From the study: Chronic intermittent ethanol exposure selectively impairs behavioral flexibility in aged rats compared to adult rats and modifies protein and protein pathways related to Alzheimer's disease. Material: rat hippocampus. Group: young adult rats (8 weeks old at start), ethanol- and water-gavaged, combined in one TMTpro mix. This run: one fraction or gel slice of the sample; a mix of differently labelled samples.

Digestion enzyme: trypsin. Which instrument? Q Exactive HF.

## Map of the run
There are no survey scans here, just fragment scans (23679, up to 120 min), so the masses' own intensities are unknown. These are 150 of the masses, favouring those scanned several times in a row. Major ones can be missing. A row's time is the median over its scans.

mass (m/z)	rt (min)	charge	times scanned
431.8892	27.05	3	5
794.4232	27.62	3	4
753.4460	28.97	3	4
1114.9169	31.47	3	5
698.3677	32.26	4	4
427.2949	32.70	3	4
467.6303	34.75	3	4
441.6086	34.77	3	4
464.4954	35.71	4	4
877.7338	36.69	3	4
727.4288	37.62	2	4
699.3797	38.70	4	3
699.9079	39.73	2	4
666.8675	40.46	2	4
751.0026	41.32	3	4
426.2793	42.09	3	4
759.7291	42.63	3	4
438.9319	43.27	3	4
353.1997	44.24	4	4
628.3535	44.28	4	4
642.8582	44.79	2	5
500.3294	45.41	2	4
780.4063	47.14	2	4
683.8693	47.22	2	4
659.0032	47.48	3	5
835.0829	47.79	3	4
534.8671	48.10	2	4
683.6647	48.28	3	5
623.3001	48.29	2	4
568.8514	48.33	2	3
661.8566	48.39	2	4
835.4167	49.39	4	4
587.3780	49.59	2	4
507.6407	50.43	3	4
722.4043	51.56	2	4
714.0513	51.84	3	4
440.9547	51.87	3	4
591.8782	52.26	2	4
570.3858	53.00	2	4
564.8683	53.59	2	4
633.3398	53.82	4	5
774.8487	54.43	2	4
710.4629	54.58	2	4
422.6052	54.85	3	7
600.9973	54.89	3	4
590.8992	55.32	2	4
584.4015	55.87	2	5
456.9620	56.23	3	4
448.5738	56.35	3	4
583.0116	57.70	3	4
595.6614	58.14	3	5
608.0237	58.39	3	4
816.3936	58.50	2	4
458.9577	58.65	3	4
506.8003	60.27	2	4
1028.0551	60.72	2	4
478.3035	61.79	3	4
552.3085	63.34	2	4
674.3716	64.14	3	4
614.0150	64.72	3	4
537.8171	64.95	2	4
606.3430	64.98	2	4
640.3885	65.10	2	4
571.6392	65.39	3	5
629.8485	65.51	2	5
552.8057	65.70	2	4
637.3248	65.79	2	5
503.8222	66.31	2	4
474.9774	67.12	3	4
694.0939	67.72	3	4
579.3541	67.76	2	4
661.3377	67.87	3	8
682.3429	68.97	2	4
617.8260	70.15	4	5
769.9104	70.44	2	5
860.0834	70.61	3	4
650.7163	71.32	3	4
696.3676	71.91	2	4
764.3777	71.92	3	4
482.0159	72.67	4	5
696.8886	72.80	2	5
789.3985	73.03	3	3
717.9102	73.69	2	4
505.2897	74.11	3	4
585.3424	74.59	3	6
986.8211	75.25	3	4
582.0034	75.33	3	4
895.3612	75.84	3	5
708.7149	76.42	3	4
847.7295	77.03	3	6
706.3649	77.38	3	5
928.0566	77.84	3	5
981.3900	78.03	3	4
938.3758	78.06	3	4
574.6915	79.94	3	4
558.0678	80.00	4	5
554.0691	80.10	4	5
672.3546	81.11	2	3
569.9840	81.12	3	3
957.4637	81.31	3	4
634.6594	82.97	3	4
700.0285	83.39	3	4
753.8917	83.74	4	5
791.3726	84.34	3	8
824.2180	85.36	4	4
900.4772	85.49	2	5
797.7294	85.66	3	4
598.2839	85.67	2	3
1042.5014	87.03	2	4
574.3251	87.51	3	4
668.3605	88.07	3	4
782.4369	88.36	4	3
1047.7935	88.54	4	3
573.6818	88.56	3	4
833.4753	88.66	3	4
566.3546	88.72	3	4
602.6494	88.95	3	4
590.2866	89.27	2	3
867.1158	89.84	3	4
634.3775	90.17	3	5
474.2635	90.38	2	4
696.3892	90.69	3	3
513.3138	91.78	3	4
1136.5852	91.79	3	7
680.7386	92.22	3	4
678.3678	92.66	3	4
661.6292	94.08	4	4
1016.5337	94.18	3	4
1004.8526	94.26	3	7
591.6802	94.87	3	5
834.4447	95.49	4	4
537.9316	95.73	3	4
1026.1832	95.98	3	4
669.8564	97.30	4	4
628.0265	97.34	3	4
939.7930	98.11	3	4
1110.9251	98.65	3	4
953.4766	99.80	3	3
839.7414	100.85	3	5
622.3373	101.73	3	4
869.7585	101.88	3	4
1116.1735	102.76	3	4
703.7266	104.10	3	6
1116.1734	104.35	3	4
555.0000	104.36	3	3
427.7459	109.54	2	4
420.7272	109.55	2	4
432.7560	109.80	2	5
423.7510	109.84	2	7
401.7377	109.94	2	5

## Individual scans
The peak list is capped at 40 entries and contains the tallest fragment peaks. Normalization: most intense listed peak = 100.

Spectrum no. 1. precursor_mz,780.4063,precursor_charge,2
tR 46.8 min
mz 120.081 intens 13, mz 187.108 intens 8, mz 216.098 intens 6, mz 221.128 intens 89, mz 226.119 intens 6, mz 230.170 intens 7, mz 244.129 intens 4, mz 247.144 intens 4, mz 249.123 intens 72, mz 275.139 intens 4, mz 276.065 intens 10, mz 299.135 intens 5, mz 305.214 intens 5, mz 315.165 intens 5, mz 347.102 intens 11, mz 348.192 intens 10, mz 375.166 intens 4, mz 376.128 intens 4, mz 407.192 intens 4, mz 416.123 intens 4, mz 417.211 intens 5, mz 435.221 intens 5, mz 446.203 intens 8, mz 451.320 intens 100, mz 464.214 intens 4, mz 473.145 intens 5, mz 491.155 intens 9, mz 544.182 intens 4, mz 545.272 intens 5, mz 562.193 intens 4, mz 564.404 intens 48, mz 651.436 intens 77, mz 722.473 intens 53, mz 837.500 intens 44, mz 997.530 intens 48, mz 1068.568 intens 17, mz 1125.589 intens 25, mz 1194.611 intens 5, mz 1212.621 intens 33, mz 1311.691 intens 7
What each peak is:
  451.320 y1 +K(+304.21)
  564.404 y2 +I
  651.436 y3 +S
  722.473 y4 +A
  837.500 y5 +D
  997.530 y6 +C(+57.02)
  1068.568 y7 +A
  1125.589 y8 +G
  1212.621 y9 +S
  1311.691 y10 +V
  249.123 b2 +TF
  348.192 b3 +V
  435.221 b4 +S
  1194.611 y9-H2O
  417.211 b4-H2O
  545.272 b6-H2O
  221.128 a2
  187.108 internal VS
  216.098 internal SGA
  226.119 internal VSG-H2O
  244.129 internal VSG
  247.144 internal FV
  276.065 internal C(+57.02)D
  315.165 internal VSGA
  347.102 internal AC(+57.02)D
  376.128 internal SGAC(+57.02)
  120.081 immonium F
  305.214 whole tag
Peptide call: TFVSGAC(+57.02)DASIK(+304.21) (confidence 0.99)
From: Guanine nucleotide-binding protein G(I)/G(S)/G(T) subunit beta-2 (Gnb2, P54313)

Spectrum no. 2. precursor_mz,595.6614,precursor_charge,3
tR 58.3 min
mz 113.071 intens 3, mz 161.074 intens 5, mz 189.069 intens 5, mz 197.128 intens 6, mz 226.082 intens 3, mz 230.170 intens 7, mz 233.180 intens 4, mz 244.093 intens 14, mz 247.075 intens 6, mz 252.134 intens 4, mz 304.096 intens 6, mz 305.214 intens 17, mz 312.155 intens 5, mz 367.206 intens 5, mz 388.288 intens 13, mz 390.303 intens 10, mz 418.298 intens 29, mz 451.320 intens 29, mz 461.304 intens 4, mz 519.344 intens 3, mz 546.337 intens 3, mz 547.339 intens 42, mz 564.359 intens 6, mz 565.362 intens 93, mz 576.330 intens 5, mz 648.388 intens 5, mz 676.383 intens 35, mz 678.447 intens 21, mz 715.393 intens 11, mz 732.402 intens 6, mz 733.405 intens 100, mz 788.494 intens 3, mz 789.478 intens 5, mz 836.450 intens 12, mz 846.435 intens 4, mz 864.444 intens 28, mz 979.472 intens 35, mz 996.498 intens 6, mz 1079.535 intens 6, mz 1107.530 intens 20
What each peak is:
  451.320 y1 +K(+304.21)
  565.362 y2 +N
  678.447 y3 +I
  418.298 b1 +(+304.21)-I
  547.339 b2 +E
  676.383 b3 +E
  733.405 b4 +G
  864.444 b5 +M
  979.472 b6 +D
  1107.530 b7 +Q
  788.494 y4-H2O
  789.478 y4-NH3
  715.393 b4-H2O
  846.435 b5-H2O
  390.303 a1
  519.344 a2
  648.388 a3
  836.450 a5
  1079.535 a7
  161.074 internal GM-CO
  189.069 internal GM
  244.093 internal DQ
  247.075 internal MD
  304.096 internal GMD
  305.214 whole tag
Peptide call: (+304.21)-IEEGMDQINK(+304.21) (confidence 0.99)
From: Synaptosomal-associated protein 25 (Snap25, P60881) (or a close relative)

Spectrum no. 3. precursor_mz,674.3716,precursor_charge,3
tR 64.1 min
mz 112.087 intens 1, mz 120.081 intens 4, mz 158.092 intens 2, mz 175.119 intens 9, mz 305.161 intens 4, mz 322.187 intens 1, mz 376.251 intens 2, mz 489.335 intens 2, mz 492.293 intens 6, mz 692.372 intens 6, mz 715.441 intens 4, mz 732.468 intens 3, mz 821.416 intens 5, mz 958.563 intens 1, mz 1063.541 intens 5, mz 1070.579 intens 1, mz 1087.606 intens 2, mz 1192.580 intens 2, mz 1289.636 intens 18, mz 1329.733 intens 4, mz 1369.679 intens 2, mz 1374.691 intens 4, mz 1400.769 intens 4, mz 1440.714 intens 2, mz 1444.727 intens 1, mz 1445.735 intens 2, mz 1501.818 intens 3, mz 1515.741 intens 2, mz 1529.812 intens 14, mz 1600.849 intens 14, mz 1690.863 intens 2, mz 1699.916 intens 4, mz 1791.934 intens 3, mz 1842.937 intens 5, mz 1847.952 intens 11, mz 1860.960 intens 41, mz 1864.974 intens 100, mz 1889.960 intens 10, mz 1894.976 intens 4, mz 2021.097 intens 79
What each peak is:
  175.119 y1 +R
  322.187 y2 +F
  492.293 y4 +AV
  692.372 y6 +AE
  821.416 y7 +E
  1063.541 y9 +EL
  1192.580 y10 +E
  1289.636 y11 +P
  1445.735 y12 +R
  376.251 b1 +(+304.21)-A
  489.335 b2 +L
  732.468 b4 +SR
  958.563 b6 +PE
  1087.606 b7 +E
  1329.733 b9 +LE
  1400.769 b10 +A
  1529.812 b11 +E
  1600.849 b12 +A
  1699.916 b13 +V
  158.092 y1-NH3
  305.161 y2-NH3
  1515.741 y13-NH3
  715.441 b4-NH3
  1070.579 b7-NH3
  1501.818 a11
  2021.097 p
  112.087 immonium R-NH3
  120.081 immonium F
Peptide call: (+304.21)-ALSRPEELEAEAVFR (confidence 0.99)
From: Dihydropyrimidinase-related protein 1 (Crmp1, Q62950)

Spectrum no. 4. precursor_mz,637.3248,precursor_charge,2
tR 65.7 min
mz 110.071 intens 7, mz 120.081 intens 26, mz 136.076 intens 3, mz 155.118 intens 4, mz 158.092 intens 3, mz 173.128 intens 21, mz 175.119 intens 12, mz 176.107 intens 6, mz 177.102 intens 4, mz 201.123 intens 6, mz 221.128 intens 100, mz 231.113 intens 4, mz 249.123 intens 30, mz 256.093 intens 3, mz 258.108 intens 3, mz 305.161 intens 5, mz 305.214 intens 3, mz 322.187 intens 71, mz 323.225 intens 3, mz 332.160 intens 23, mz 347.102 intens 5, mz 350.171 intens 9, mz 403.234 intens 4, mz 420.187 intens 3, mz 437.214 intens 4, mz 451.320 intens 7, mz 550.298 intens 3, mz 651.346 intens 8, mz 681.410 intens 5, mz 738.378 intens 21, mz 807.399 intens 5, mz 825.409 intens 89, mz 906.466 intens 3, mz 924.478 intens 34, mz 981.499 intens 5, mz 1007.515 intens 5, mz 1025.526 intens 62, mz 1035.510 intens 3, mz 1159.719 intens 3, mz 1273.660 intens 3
What each peak is:
  175.119 y1 +R
  322.187 y2 +F
  437.214 y3 +D
  550.298 y4 +L
  651.346 y5 +T
  738.378 y6 +S
  825.409 y7 +S
  924.478 y8 +V
  1025.526 y9 +T
  249.123 b2 +TF
  350.171 b3 +T
  158.092 y1-NH3
  305.161 y2-NH3
  420.187 y3-NH3
  807.399 y7-H2O
  906.466 y8-H2O
  1007.515 y9-H2O
  231.113 b2-H2O
  332.160 b3-H2O
  221.128 a2
  173.128 internal TV-CO
  201.123 internal TV
  120.081 immonium F
Peptide call: TFTVSSTLDFR (confidence 0.99)
From: Cell adhesion molecule 2 (Cadm2, Q1WIM2)

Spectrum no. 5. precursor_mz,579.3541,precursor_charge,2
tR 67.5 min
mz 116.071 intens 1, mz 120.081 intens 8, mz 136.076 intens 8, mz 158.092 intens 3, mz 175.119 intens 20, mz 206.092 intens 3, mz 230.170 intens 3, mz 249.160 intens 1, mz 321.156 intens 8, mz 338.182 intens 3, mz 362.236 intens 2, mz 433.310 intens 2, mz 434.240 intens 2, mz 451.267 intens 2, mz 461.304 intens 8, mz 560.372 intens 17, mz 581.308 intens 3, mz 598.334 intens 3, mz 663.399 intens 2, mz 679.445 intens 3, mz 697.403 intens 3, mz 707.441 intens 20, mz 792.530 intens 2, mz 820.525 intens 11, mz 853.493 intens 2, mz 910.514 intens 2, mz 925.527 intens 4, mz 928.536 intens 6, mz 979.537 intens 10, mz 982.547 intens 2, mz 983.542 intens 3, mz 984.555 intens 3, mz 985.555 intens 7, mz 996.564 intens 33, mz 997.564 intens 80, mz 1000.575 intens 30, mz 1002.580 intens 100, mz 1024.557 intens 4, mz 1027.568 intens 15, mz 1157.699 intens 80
What each peak is:
  175.119 y1 +R
  338.182 y2 +Y
  451.267 y3 +L
  598.334 y4 +F
  697.403 y5 +V
  362.236 b1 +(+304.21)-G
  461.304 b2 +V
  560.372 b3 +V
  707.441 b4 +F
  820.525 b5 +L
  158.092 y1-NH3
  321.156 y2-NH3
  434.240 y3-NH3
  581.308 y4-NH3
  433.310 a2
  679.445 a4
  792.530 a5
  1157.699 p
  120.081 immonium F
  136.076 immonium Y
Peptide call: (+304.21)-GVVFLYR (confidence 0.99)
From: Brevican core protein (Bcan, P55068)

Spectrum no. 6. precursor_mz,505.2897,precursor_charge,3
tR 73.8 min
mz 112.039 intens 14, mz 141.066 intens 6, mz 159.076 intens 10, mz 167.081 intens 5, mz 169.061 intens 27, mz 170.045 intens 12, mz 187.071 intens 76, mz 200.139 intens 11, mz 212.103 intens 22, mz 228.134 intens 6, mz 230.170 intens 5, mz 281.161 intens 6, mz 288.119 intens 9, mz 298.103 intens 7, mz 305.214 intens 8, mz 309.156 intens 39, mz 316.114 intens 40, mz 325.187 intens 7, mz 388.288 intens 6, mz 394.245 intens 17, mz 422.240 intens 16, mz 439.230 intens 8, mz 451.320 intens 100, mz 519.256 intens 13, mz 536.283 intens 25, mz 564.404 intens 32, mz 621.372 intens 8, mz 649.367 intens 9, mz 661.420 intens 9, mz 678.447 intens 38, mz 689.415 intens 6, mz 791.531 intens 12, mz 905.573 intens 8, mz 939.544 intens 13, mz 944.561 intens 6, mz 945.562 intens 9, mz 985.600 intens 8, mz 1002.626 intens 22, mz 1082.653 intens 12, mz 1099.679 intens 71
What each peak is:
  451.320 y1 +K(+304.21)
  564.404 y2 +I
  678.447 y3 +N
  791.531 y4 +I
  905.573 y5 +N
  1002.626 y6 +P
  1099.679 y7 +P
  187.071 b2 +(+42.01)-SG
  316.114 b3 +E
  661.420 y3-NH3
  985.600 y6-NH3
  1082.653 y7-NH3
  169.061 b2-H2O
  298.103 b3-H2O
  159.076 a2
  288.119 a3
  200.139 internal NI-CO
  212.103 internal PN
  228.134 internal NI
  309.156 internal PPN
  325.187 internal PNI
  422.240 internal PPNI
  439.230 internal PNIN
  536.283 internal PPNIN
  649.367 internal PPNINI
  305.214 whole tag
Peptide call: (+42.01)-SGEVPPNINIK(+304.21) (confidence 0.99)
From: Sideroflexin-1 (Sfxn1, Q63965)

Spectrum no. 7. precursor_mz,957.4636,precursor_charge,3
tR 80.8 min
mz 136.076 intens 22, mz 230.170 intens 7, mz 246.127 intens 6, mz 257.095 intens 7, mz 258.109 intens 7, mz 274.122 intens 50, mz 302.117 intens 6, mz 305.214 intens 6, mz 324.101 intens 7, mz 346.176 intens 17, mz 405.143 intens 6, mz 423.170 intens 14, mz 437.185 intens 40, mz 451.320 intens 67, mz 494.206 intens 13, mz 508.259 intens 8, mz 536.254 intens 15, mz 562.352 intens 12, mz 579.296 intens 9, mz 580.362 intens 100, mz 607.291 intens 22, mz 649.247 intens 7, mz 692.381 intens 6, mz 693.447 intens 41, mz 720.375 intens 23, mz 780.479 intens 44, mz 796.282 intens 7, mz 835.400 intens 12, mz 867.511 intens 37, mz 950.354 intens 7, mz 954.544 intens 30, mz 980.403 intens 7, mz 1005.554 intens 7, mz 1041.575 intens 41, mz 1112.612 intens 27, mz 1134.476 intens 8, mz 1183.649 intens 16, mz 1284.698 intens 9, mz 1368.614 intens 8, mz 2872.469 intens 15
What each peak is:
  451.320 y1 +K(+304.21)
  580.362 y2 +E
  693.447 y3 +L
  780.479 y4 +S
  867.511 y5 +S
  954.544 y6 +S
  1041.575 y7 +S
  1112.612 y8 +A
  1183.649 y9 +A
  1284.698 y10 +T
  274.122 b2 +LC(+57.02)
  437.185 b3 +Y
  536.254 b4 +V
  607.291 b5 +A
  720.375 b6 +L
  835.400 b7 +D
  1368.614 b11
  562.352 y2-H2O
  246.127 a2
  508.259 a4
  579.296 a5
  692.381 a6
  258.109 internal EQ
  324.101 internal C(+57.02)Y
  405.143 internal QEM(+15.99)
  423.170 internal C(+57.02)YV
  494.206 internal C(+57.02)YVA
  136.076 immonium Y
  305.214 whole tag
Peptide call: LC(+57.02)YVALDFEQEM(+15.99)ATAASSSSLEK(+304.21) (confidence 0.99)
From: Actin, cytoplasmic 2 (Actg1, P63259) (or a close relative)

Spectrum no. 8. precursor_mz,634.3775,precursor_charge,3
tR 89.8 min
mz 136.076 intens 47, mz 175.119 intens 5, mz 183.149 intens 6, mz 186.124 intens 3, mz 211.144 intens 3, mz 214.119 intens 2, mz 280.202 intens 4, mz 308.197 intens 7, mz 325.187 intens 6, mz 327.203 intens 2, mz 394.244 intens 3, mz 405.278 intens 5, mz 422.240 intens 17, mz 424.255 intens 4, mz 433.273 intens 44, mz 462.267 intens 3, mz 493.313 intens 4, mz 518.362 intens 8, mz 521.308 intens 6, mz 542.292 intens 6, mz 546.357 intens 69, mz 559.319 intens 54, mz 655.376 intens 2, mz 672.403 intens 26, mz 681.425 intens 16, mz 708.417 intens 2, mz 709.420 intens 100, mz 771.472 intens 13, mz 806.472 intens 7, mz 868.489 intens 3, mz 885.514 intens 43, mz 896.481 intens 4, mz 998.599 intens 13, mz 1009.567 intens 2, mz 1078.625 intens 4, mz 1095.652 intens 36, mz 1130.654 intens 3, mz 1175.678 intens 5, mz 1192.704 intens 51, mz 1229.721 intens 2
What each peak is:
  175.119 y1 +R
  462.267 y4 +SLS
  559.319 y5 +P
  672.403 y6 +L
  771.472 y7 +V
  885.514 y8 +N
  998.599 y9 +I
  1095.652 y10 +P
  1192.704 y11 +P
  433.273 b1 +(+304.21)-Q
  546.357 b2 +I
  709.420 b3 +Y
  806.472 b4 +P
  1130.654 b7 +PIN
  1229.721 b8 +V
  542.292 y5-NH3
  655.376 y6-NH3
  868.489 y8-NH3
  1078.625 y10-NH3
  1175.678 y11-NH3
  405.278 a1
  518.362 a2
  681.425 a3
  183.149 internal PI-CO
  186.124 internal NV-CO
  211.144 internal PI
  214.119 internal NV
  308.197 internal PPI
  325.187 internal PIN
  327.203 internal INV
  422.240 internal PPIN
  424.255 internal PINV
  521.308 internal PPINV
  136.076 immonium Y
Peptide call: (+304.21)-QIYPPINVLPSLSR (confidence 0.99)
From: V-type proton ATPase subunit B, brain isoform (Atp6v1b2, P62815)

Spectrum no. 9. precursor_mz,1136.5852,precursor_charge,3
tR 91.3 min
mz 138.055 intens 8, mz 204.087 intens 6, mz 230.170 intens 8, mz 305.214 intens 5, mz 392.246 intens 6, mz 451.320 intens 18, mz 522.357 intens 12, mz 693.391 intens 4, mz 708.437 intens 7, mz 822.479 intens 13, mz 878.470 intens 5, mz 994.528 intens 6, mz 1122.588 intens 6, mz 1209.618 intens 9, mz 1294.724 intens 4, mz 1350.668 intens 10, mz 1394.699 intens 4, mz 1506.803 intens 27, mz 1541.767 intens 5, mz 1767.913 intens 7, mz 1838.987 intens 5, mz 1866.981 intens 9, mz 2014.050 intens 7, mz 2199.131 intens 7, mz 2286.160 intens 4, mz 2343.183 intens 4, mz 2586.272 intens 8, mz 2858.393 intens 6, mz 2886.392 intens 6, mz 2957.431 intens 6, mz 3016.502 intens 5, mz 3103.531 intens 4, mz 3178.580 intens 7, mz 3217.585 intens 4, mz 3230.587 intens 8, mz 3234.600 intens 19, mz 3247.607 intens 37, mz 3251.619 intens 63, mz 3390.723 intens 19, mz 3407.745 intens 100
What each peak is:
  451.320 y1 +K(+304.21)
  522.357 y2 +A
  708.437 y3 +W
  822.479 y4 +N
  994.528 y6 +GN(+0.98)
  1122.588 y8 +GA
  1209.618 y9 +S
  1394.699 y11 +GQ
  1541.767 y12 +F
  3016.502 y25
  392.246 b1 +(+304.21)-S
  693.391 b4 +GPF
  878.470 b6 +GQ
  1294.724 b9 +IFR
  1506.803 b11 +PD
  1767.913 b13 +NF
  1866.981 b14 +V
  2014.050 b15 +F
  2199.131 b17 +GQ
  2286.160 b18 +S
  2343.183 b19 +G
  2586.272 b22 +AGN(+0.98)
  1350.668 b23^2+ +N
  2886.392 b24 +W
  2957.431 b25 +A
  1838.987 a14
  2858.393 a24
  3407.745 p
  305.214 whole tag
Peptide call: (+304.21)-SGPFGQIFRPDNFVFGQSGAGN(+0.98)NWAK(+304.21) (confidence 0.98)
From: Tubulin beta-5 chain (Tubb5, P69897) (or a close relative)

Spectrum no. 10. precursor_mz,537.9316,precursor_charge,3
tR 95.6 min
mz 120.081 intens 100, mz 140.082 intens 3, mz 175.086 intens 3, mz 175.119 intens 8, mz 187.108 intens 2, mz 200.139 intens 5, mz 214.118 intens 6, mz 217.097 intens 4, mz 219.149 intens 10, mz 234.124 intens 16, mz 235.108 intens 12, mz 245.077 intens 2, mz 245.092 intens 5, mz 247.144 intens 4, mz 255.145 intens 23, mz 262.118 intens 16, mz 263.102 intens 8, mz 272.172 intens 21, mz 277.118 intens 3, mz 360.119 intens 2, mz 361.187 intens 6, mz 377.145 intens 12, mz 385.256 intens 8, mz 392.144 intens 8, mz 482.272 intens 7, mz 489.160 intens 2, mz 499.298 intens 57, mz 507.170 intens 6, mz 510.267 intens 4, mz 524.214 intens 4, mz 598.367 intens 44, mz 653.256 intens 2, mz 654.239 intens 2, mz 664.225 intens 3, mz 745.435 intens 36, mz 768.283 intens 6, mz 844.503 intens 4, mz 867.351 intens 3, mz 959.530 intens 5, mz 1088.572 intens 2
What each peak is:
  175.119 y1 +R
  272.172 y2 +P
  385.256 y3 +I
  499.298 y4 +N
  598.367 y5 +V
  745.435 y6 +F
  844.503 y7 +V
  959.530 y8 +D
  1088.572 y9 +E
  262.118 b2 +NF
  377.145 b3 +D
  524.214 b4 +F
  653.256 b5 +E
  768.283 b6 +D
  867.351 b7 +V
  255.145 y2-NH3
  482.272 y4-NH3
  245.092 b2-NH3
  360.119 b3-NH3
  234.124 a2
  214.118 internal VN
  219.149 internal VF-CO
  235.108 internal FD-CO
  245.077 internal ED
  247.144 internal VF
  263.102 internal FD
  277.118 internal FE
  361.187 internal FVN
  392.144 internal DFE
  507.170 internal DFED
  120.081 immonium F
Peptide call: NFDFEDVFVNIPR (confidence 0.99)
From: NADH dehydrogenase [ubiquinone] 1 alpha subcomplex subunit 9, mitochondrial (Ndufa9, Q5BK63)

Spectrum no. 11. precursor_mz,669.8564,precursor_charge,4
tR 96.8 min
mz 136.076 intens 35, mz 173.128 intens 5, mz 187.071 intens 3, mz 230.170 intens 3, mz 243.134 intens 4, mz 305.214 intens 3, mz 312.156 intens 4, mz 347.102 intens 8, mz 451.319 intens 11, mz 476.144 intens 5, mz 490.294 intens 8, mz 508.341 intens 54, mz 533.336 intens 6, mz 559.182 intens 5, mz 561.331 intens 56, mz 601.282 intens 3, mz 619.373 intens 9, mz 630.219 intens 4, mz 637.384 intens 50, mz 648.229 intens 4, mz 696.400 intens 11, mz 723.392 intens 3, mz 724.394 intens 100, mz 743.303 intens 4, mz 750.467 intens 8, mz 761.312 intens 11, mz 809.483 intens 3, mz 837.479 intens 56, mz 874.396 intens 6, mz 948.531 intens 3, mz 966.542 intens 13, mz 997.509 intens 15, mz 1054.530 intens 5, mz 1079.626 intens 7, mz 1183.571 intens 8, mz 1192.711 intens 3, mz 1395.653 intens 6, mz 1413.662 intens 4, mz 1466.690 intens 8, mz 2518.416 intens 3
What each peak is:
  451.319 y1 +K(+304.21)
  508.341 y2 +G
  637.384 y3 +E
  750.467 y4 +I
  966.542 y6 +ES
  1079.626 y7 +I
  1192.711 y8 +L
  490.294 b3 +(+304.21)-GAG
  561.331 b4 +A
  724.394 b5 +Y
  837.479 b6 +I
  997.509 b7 +C(+57.02)
  1054.530 b8 +G
  1183.571 b9 +E
  1413.662 b11 +ET
  619.373 y3-H2O
  948.531 y6-H2O
  1395.653 b11-H2O
  1466.690 b12-H2O
  533.336 a4
  696.400 a5
  809.483 a6
  187.071 internal GE
  243.134 internal IE
  347.102 internal C(+57.02)GE
  476.144 internal C(+57.02)GEE
  136.076 immonium Y
  305.214 whole tag
Peptide call: (+304.21)-GAGAYIC(+57.02)GEETALIESIEGK(+304.21) (confidence 0.99)
From: NADH dehydrogenase [ubiquinone] flavoprotein 1, mitochondrial (Ndufv1, A0A8I6ALF5)

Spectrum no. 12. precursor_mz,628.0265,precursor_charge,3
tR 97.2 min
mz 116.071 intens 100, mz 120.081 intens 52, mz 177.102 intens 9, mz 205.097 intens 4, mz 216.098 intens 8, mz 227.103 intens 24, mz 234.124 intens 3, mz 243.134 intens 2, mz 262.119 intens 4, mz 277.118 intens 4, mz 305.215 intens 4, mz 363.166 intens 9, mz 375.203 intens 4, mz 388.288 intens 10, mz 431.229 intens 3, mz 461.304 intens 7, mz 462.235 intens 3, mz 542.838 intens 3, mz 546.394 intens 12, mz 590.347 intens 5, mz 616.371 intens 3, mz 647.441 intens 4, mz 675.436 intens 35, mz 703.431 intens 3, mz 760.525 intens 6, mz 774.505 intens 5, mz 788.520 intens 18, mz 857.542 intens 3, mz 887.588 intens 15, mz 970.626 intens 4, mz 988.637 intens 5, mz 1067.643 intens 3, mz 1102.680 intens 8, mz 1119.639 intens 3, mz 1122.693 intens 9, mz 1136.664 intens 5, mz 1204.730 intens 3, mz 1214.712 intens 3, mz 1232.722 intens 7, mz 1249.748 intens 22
What each peak is:
  116.071 y1 +P
  546.394 b2 +LK(+304.21)
  675.436 b3 +E
  788.520 b4 +I
  887.588 b5 +V
  988.637 b6 +T
  1102.680 b7 +N
  1249.748 b8 +F
  227.103 y2-H2O
  970.626 b6-H2O
  542.838 b7-H2O^2+
  1232.722 b8-NH3
  616.371 b8-H2O^2+
  647.441 a3
  760.525 a4
  177.102 internal GF-CO
  205.097 internal GF
  216.098 internal TN
  234.124 internal NF-CO
  243.134 internal EI
  262.119 internal NF
  277.118 internal FE
  363.166 internal TNF
  375.203 internal NFL
  462.235 internal VTNF
  774.505 internal K(+304.21)EIV
  120.081 immonium F
  305.215 whole tag
Peptide call: LK(+304.21)EIVTNFLAGFEP (confidence 0.99)
From: ATP synthase F(1) complex subunit alpha, mitochondrial (Atp5f1a, P15999)

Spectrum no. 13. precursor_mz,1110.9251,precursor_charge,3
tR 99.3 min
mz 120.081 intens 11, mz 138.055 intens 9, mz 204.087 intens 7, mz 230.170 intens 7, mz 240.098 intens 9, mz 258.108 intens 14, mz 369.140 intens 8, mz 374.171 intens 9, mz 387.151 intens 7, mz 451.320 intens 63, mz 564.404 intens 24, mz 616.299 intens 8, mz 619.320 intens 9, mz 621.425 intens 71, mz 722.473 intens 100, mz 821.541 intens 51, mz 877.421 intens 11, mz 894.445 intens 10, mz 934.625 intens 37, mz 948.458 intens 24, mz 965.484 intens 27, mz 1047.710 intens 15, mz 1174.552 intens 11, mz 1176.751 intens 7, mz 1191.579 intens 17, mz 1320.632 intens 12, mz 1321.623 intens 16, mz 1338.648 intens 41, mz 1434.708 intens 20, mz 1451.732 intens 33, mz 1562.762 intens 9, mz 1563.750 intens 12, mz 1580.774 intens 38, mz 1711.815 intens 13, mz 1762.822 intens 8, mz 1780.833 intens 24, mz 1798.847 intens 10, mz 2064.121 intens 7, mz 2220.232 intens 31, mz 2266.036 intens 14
What each peak is:
  451.320 y1 +K(+304.21)
  564.404 y2 +I
  621.425 y3 +G
  722.473 y4 +T
  821.541 y5 +V
  934.625 y6 +L
  1047.710 y7 +I
  1176.751 y8 +E
  894.445 b8
  965.484 b9 +A
  1191.579 b11 +PE
  1338.648 b12 +F
  1451.732 b13 +I
  1580.774 b14 +E
  1711.815 b15 +M
  1798.847 b16 +S
  877.421 b8-NH3
  948.458 b9-NH3
  1174.552 b11-NH3
  1320.632 b12-H2O
  1321.623 b12-NH3
  1434.708 b13-NH3
  1562.762 b14-H2O
  1563.750 b14-NH3
  1780.833 b16-H2O
  2266.036 b20-H2O
  240.098 internal EQ-H2O
  258.108 internal EQ
  369.140 internal EQE-H2O
  374.171 internal PEF
  387.151 internal EQE
  616.299 internal PEFIE
  619.320 internal PIHAEA
  120.081 immonium F
Peptide call: QFAPIHAEAPEFIEMSVEQEILVTGIK(+304.21) (confidence 0.99)
From: ATP synthase F(1) complex catalytic subunit beta, mitochondrial (Atp5f1b, P10719)

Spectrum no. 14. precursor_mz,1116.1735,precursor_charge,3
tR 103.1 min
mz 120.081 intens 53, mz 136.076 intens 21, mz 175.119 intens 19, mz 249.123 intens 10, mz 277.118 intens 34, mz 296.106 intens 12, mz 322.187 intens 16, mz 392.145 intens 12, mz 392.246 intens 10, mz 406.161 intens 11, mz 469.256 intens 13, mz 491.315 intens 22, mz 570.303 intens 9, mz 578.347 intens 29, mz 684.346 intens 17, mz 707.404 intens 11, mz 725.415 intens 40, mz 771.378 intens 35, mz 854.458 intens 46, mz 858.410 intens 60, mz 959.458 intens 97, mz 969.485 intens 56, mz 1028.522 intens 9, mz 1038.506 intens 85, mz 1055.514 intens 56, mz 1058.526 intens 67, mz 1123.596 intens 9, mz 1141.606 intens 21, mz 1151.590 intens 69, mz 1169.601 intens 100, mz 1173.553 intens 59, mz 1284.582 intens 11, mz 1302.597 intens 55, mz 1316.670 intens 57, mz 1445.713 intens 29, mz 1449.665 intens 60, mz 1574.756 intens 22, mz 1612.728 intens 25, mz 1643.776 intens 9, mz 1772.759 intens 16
What each peak is:
  175.119 y1 +R
  322.187 y2 +F
  469.256 y3 +F
  570.303 y4 +T
  684.346 y5 +N
  771.378 y6 +S
  858.410 y7 +S
  959.458 y8 +T
  1058.526 y9 +V
  1173.553 y10 +D
  1302.597 y11 +E
  1449.665 y12 +F
  1612.728 y13 +Y
  1772.759 y14 +C(+57.02)
  392.246 b1 +(+304.21)-S
  491.315 b2 +V
  578.347 b3 +S
  725.415 b4 +F
  854.458 b5 +E
  969.485 b6 +D
  1169.601 b8 +SL
  1316.670 b9 +F
  1445.713 b10 +E
  1574.756 b11 +E
  1284.582 y11-H2O
  707.404 b4-H2O
  1038.506 b7-H2O
  1151.590 b8-H2O
  1141.606 a8
  249.123 internal TF
  277.118 internal FE
  392.145 internal FED
  406.161 internal FEE
  120.081 immonium F
  136.076 immonium Y
Peptide call: (+304.21)-SVSFEDSLFEEC(+57.02)YFEDVTSSNTFFR (confidence 0.99)
From: Synaptic vesicle glycoprotein 2A (Sv2a, Q02563)

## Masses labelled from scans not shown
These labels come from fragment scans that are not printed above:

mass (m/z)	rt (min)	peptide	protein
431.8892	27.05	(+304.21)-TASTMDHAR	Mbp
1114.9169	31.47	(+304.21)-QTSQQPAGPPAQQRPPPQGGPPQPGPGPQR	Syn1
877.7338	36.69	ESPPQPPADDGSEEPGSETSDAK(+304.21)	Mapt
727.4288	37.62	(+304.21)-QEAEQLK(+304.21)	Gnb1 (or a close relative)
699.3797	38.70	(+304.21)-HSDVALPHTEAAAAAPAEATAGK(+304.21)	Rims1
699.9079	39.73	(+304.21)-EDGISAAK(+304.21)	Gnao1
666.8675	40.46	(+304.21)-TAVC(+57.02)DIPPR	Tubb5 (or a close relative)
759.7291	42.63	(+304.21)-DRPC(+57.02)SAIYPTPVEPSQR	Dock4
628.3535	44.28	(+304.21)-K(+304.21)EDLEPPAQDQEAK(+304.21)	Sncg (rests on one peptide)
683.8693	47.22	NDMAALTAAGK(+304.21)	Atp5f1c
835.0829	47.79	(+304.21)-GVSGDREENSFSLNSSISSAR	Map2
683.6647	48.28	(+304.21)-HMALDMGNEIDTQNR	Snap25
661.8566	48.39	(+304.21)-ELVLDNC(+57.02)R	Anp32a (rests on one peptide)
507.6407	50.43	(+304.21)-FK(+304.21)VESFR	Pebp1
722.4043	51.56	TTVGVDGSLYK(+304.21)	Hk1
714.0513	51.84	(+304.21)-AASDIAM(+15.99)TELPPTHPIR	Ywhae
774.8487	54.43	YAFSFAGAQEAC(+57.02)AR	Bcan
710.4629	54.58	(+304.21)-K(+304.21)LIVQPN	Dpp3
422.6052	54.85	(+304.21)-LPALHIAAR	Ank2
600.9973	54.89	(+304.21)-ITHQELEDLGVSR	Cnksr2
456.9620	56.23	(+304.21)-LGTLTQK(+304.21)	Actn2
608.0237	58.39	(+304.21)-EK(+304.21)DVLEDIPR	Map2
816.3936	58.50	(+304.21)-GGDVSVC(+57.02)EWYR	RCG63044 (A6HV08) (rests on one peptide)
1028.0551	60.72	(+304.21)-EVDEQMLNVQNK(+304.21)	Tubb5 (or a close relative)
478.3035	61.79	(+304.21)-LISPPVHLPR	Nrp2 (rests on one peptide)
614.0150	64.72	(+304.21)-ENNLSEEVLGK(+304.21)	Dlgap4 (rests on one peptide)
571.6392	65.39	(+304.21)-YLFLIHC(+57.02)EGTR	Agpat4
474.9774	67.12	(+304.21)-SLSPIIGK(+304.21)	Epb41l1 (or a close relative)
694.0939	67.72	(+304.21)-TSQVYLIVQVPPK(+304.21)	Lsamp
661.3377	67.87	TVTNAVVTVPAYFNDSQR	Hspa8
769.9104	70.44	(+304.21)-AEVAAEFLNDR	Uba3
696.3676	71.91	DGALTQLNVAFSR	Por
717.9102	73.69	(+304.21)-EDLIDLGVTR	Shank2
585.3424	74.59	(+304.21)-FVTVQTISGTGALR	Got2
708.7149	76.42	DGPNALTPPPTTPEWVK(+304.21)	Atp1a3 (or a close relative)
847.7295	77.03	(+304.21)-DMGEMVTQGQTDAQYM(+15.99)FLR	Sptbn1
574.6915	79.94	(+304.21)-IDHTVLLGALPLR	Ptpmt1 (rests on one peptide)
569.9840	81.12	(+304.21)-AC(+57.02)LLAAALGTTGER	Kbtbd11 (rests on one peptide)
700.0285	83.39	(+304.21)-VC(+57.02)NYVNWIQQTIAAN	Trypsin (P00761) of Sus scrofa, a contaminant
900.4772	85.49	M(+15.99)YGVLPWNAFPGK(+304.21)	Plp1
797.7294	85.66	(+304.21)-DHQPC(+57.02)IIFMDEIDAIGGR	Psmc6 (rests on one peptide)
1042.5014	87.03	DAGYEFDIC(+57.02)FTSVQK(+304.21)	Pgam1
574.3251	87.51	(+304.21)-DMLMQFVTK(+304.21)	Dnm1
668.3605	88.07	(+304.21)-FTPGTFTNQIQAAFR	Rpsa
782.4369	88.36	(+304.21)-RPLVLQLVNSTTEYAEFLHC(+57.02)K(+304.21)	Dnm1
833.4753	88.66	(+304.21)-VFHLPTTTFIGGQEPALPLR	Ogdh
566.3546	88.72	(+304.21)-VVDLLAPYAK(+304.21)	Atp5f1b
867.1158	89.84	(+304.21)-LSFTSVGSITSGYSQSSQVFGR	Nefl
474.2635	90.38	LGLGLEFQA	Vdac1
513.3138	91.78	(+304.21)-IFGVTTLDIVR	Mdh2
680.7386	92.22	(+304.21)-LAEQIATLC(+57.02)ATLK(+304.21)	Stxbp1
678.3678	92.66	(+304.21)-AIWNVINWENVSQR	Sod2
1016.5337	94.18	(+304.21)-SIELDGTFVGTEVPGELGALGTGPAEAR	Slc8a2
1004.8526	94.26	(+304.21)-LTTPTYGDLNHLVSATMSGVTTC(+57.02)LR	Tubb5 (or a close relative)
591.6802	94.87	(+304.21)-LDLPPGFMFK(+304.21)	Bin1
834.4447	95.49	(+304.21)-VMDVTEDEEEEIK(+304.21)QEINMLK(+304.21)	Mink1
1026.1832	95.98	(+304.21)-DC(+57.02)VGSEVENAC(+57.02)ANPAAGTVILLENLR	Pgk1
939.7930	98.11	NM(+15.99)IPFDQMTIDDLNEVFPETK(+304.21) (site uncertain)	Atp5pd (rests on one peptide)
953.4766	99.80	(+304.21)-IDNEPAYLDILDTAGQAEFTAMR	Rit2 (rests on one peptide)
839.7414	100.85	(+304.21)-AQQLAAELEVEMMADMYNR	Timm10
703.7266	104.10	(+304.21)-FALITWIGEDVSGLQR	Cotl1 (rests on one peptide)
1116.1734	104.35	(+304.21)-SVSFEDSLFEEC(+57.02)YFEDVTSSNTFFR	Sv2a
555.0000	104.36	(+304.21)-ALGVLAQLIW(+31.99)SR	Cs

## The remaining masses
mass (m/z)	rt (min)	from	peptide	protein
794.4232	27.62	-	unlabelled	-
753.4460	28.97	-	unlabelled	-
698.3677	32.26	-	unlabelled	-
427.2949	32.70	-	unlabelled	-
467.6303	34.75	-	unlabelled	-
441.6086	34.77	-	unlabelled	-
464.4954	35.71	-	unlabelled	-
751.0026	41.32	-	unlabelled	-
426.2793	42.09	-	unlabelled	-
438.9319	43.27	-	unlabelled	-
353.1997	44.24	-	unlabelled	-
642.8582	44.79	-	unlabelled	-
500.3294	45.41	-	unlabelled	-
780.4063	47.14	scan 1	TFVSGAC(+57.02)DASIK(+304.21)	Gnb2
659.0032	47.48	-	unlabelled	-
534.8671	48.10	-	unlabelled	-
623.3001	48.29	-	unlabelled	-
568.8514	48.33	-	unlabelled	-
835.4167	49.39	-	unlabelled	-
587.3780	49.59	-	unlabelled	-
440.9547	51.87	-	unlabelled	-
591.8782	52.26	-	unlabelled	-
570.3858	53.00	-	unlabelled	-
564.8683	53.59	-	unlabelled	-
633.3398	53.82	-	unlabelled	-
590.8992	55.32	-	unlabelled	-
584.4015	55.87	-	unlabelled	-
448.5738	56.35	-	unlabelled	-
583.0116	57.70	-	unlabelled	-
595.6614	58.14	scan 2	(+304.21)-IEEGMDQINK(+304.21)	Snap25 (or a close relative)
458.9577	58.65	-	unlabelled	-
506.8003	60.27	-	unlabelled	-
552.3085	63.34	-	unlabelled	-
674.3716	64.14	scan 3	(+304.21)-ALSRPEELEAEAVFR	Crmp1
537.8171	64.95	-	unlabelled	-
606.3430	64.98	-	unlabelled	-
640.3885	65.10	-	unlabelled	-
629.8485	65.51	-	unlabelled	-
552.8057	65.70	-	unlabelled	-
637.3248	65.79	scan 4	TFTVSSTLDFR	Cadm2
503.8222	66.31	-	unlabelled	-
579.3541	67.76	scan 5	(+304.21)-GVVFLYR	Bcan
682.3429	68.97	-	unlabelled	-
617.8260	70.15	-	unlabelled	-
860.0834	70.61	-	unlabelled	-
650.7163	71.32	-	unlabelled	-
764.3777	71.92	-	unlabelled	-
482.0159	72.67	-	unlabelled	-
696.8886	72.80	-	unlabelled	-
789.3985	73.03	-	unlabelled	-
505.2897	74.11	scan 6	(+42.01)-SGEVPPNINIK(+304.21)	Sfxn1
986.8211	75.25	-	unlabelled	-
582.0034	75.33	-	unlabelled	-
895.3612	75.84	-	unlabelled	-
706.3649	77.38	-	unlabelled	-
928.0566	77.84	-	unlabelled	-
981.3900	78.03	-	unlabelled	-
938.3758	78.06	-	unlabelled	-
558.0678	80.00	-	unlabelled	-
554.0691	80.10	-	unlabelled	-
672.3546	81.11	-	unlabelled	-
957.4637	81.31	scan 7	LC(+57.02)YVALDFEQEM(+15.99)ATAASSSSLEK(+304.21)	Actg1 (or a close relative)
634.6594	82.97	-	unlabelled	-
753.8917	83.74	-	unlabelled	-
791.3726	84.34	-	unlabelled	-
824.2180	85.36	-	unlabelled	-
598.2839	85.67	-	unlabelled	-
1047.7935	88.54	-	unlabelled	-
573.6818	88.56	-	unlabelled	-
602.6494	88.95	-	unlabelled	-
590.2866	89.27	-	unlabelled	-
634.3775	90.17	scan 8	(+304.21)-QIYPPINVLPSLSR	Atp6v1b2
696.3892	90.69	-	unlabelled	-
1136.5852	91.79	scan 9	(+304.21)-SGPFGQIFRPDNFVFGQSGAGN(+0.98)NWAK(+304.21)	Tubb5 (or a close relative)
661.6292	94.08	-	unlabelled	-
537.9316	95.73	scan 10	NFDFEDVFVNIPR	Ndufa9
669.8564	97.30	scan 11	(+304.21)-GAGAYIC(+57.02)GEETALIESIEGK(+304.21)	Ndufv1
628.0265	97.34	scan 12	LK(+304.21)EIVTNFLAGFEP	Atp5f1a
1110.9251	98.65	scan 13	QFAPIHAEAPEFIEMSVEQEILVTGIK(+304.21)	Atp5f1b
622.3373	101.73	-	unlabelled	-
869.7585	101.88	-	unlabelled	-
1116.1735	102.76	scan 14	(+304.21)-SVSFEDSLFEEC(+57.02)YFEDVTSSNTFFR	Sv2a
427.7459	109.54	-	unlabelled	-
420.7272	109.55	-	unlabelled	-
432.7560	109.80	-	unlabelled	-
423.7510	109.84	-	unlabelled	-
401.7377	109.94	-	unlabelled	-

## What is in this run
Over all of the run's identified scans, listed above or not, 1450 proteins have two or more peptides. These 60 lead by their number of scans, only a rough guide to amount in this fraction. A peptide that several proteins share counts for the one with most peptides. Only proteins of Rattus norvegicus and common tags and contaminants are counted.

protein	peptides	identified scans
Tubulin beta-5 chain (Tubb5, P69897) (or a close relative)	29	107
Myelin proteolipid protein (Plp1, P60203)	11	77
Actin, cytoplasmic 2 (Actg1, P63259)	15	72
Tubulin alpha-1A chain (Tuba1a, P68370) (or a close relative)	28	60
Clathrin heavy chain 1 (Cltc, P11442)	36	51
Sodium/potassium-transporting ATPase subunit alpha-3 (Atp1a3, P06687)	27	50
Synaptosomal-associated protein 25 (Snap25, P60881)	7	50
Creatine kinase B-type (Ckb, P07335)	9	43
Spectrin alpha chain, non-erythrocytic 1 (Sptan1, P16086)	28	42
Microtubule-associated protein 2 (Map2, P15146)	25	42
Cytoplasmic dynein 1 heavy chain 1 (Dync1h1, P38650)	27	39
Dynamin-1 (Dnm1, P21575)	17	37
Glial fibrillary acidic protein (Gfap, P47819)	7	36
Ankyrin 2 (Ank2, F1M5N3)	26	35
Spectrin beta chain (Sptbn1, A6JQC5)	20	35
Heat shock cognate 71 kDa protein (Hspa8, P63018)	14	27
ATP synthase F(1) complex catalytic subunit beta, mitochondrial (Atp5f1b, P10719)	8	26
Non-selective voltage-gated ion channel VDAC1 (Vdac1, Q9Z2L0)	7	26
Synapsin-2 (Syn2, Q63537)	7	25
Plectin (Plec, P30427)	18	24
Neural cell adhesion molecule 1 (Ncam1, P13596)	11	24
Neurofilament light polypeptide (Nefl, P19527)	11	24
Excitatory amino acid transporter 2 (Slc1a2, P31596)	10	24
Calmodulin-1 (Calm1, P0DP29)	5	23
Microtubule-associated protein 6 (Map6, Q63560)	17	22
V-type proton ATPase catalytic subunit A (Atp6v1a, A0A1W2Q641)	14	22
Guanine nucleotide-binding protein G(o) subunit alpha (Gnao1, P59215)	12	22
14-3-3 protein epsilon (Ywhae, P62260)	11	22
V-type proton ATPase subunit B, brain isoform (Atp6v1b2, P62815)	8	22
ATP synthase F(1) complex subunit alpha, mitochondrial (Atp5f1a, P15999)	8	22
Myelin basic protein (Mbp, P02688)	8	22
Ryanodine receptor 2 (Ryr2, B0LPN4)	16	21
Transitional endoplasmic reticulum ATPase (Vcp, P46462)	13	21
Microtubule-associated protein 1B (Map1b, P15205)	15	20
Alpha-enolase (Eno1, P04764)	11	20
Sodium/potassium-transporting ATPase subunit alpha-2 (Atp1a2, P06686)	9	20
Pyruvate kinase PKM (Pkm, P11980)	8	20
Creatine kinase U-type, mitochondrial (Ckmt1, P25809)	4	20
Myosin-10 (Myh10, Q9JLT0)	13	19
Triosephosphate isomerase (Tpi1, P48500)	8	19
ADP/ATP translocase 2 (Slc25a5, Q09073)	7	19
Synapsin-1 (Syn1, P09951)	10	18
2',3'-cyclic-nucleotide 3'-phosphodiesterase (Cnp, P13233)	9	18
Ras-related protein Rab-3A (Rab3a, P63012)	3	18
Protein piccolo (Pclo, Q9JKS6)	15	17
Microtubule-associated protein 1A (Map1a, P34926)	14	17
Spectrin beta chain, non-erythrocytic 2 (Sptbn2, Q9QWN8)	13	17
Unconventional myosin-Va (Myo5a, Q9QYF3)	13	17
Dihydropyrimidinase-related protein 2 (Dpysl2, P47942)	12	17
Vesicle-fusing ATPase (Nsf, Q9QUL6)	12	17
Dynamin-1-like protein (Dnm1l, O35303)	12	17
Cytoplasmic FMR1-interacting protein (Cyfip2, A0A0G2JT63)	11	17
Gamma-enolase (Eno2, P07323)	9	17
Septin-7 (Septin7, Q9WVC0)	9	17
Reticulon-4 (Rtn4, Q9JK11)	8	17
Microtubule-associated protein (Map4, A0A8I5ZRQ1)	8	17
Glutamate receptor 2 (Gria2, P19491)	12	16
Pyruvate dehydrogenase E1 component subunit beta, mitochondrial (Pdhb, P49432)	11	16
Glucose-6-phosphate isomerase (Gpi, Q6P6V0)	11	16
Hexokinase-1 (Hk1, P05708)	11	16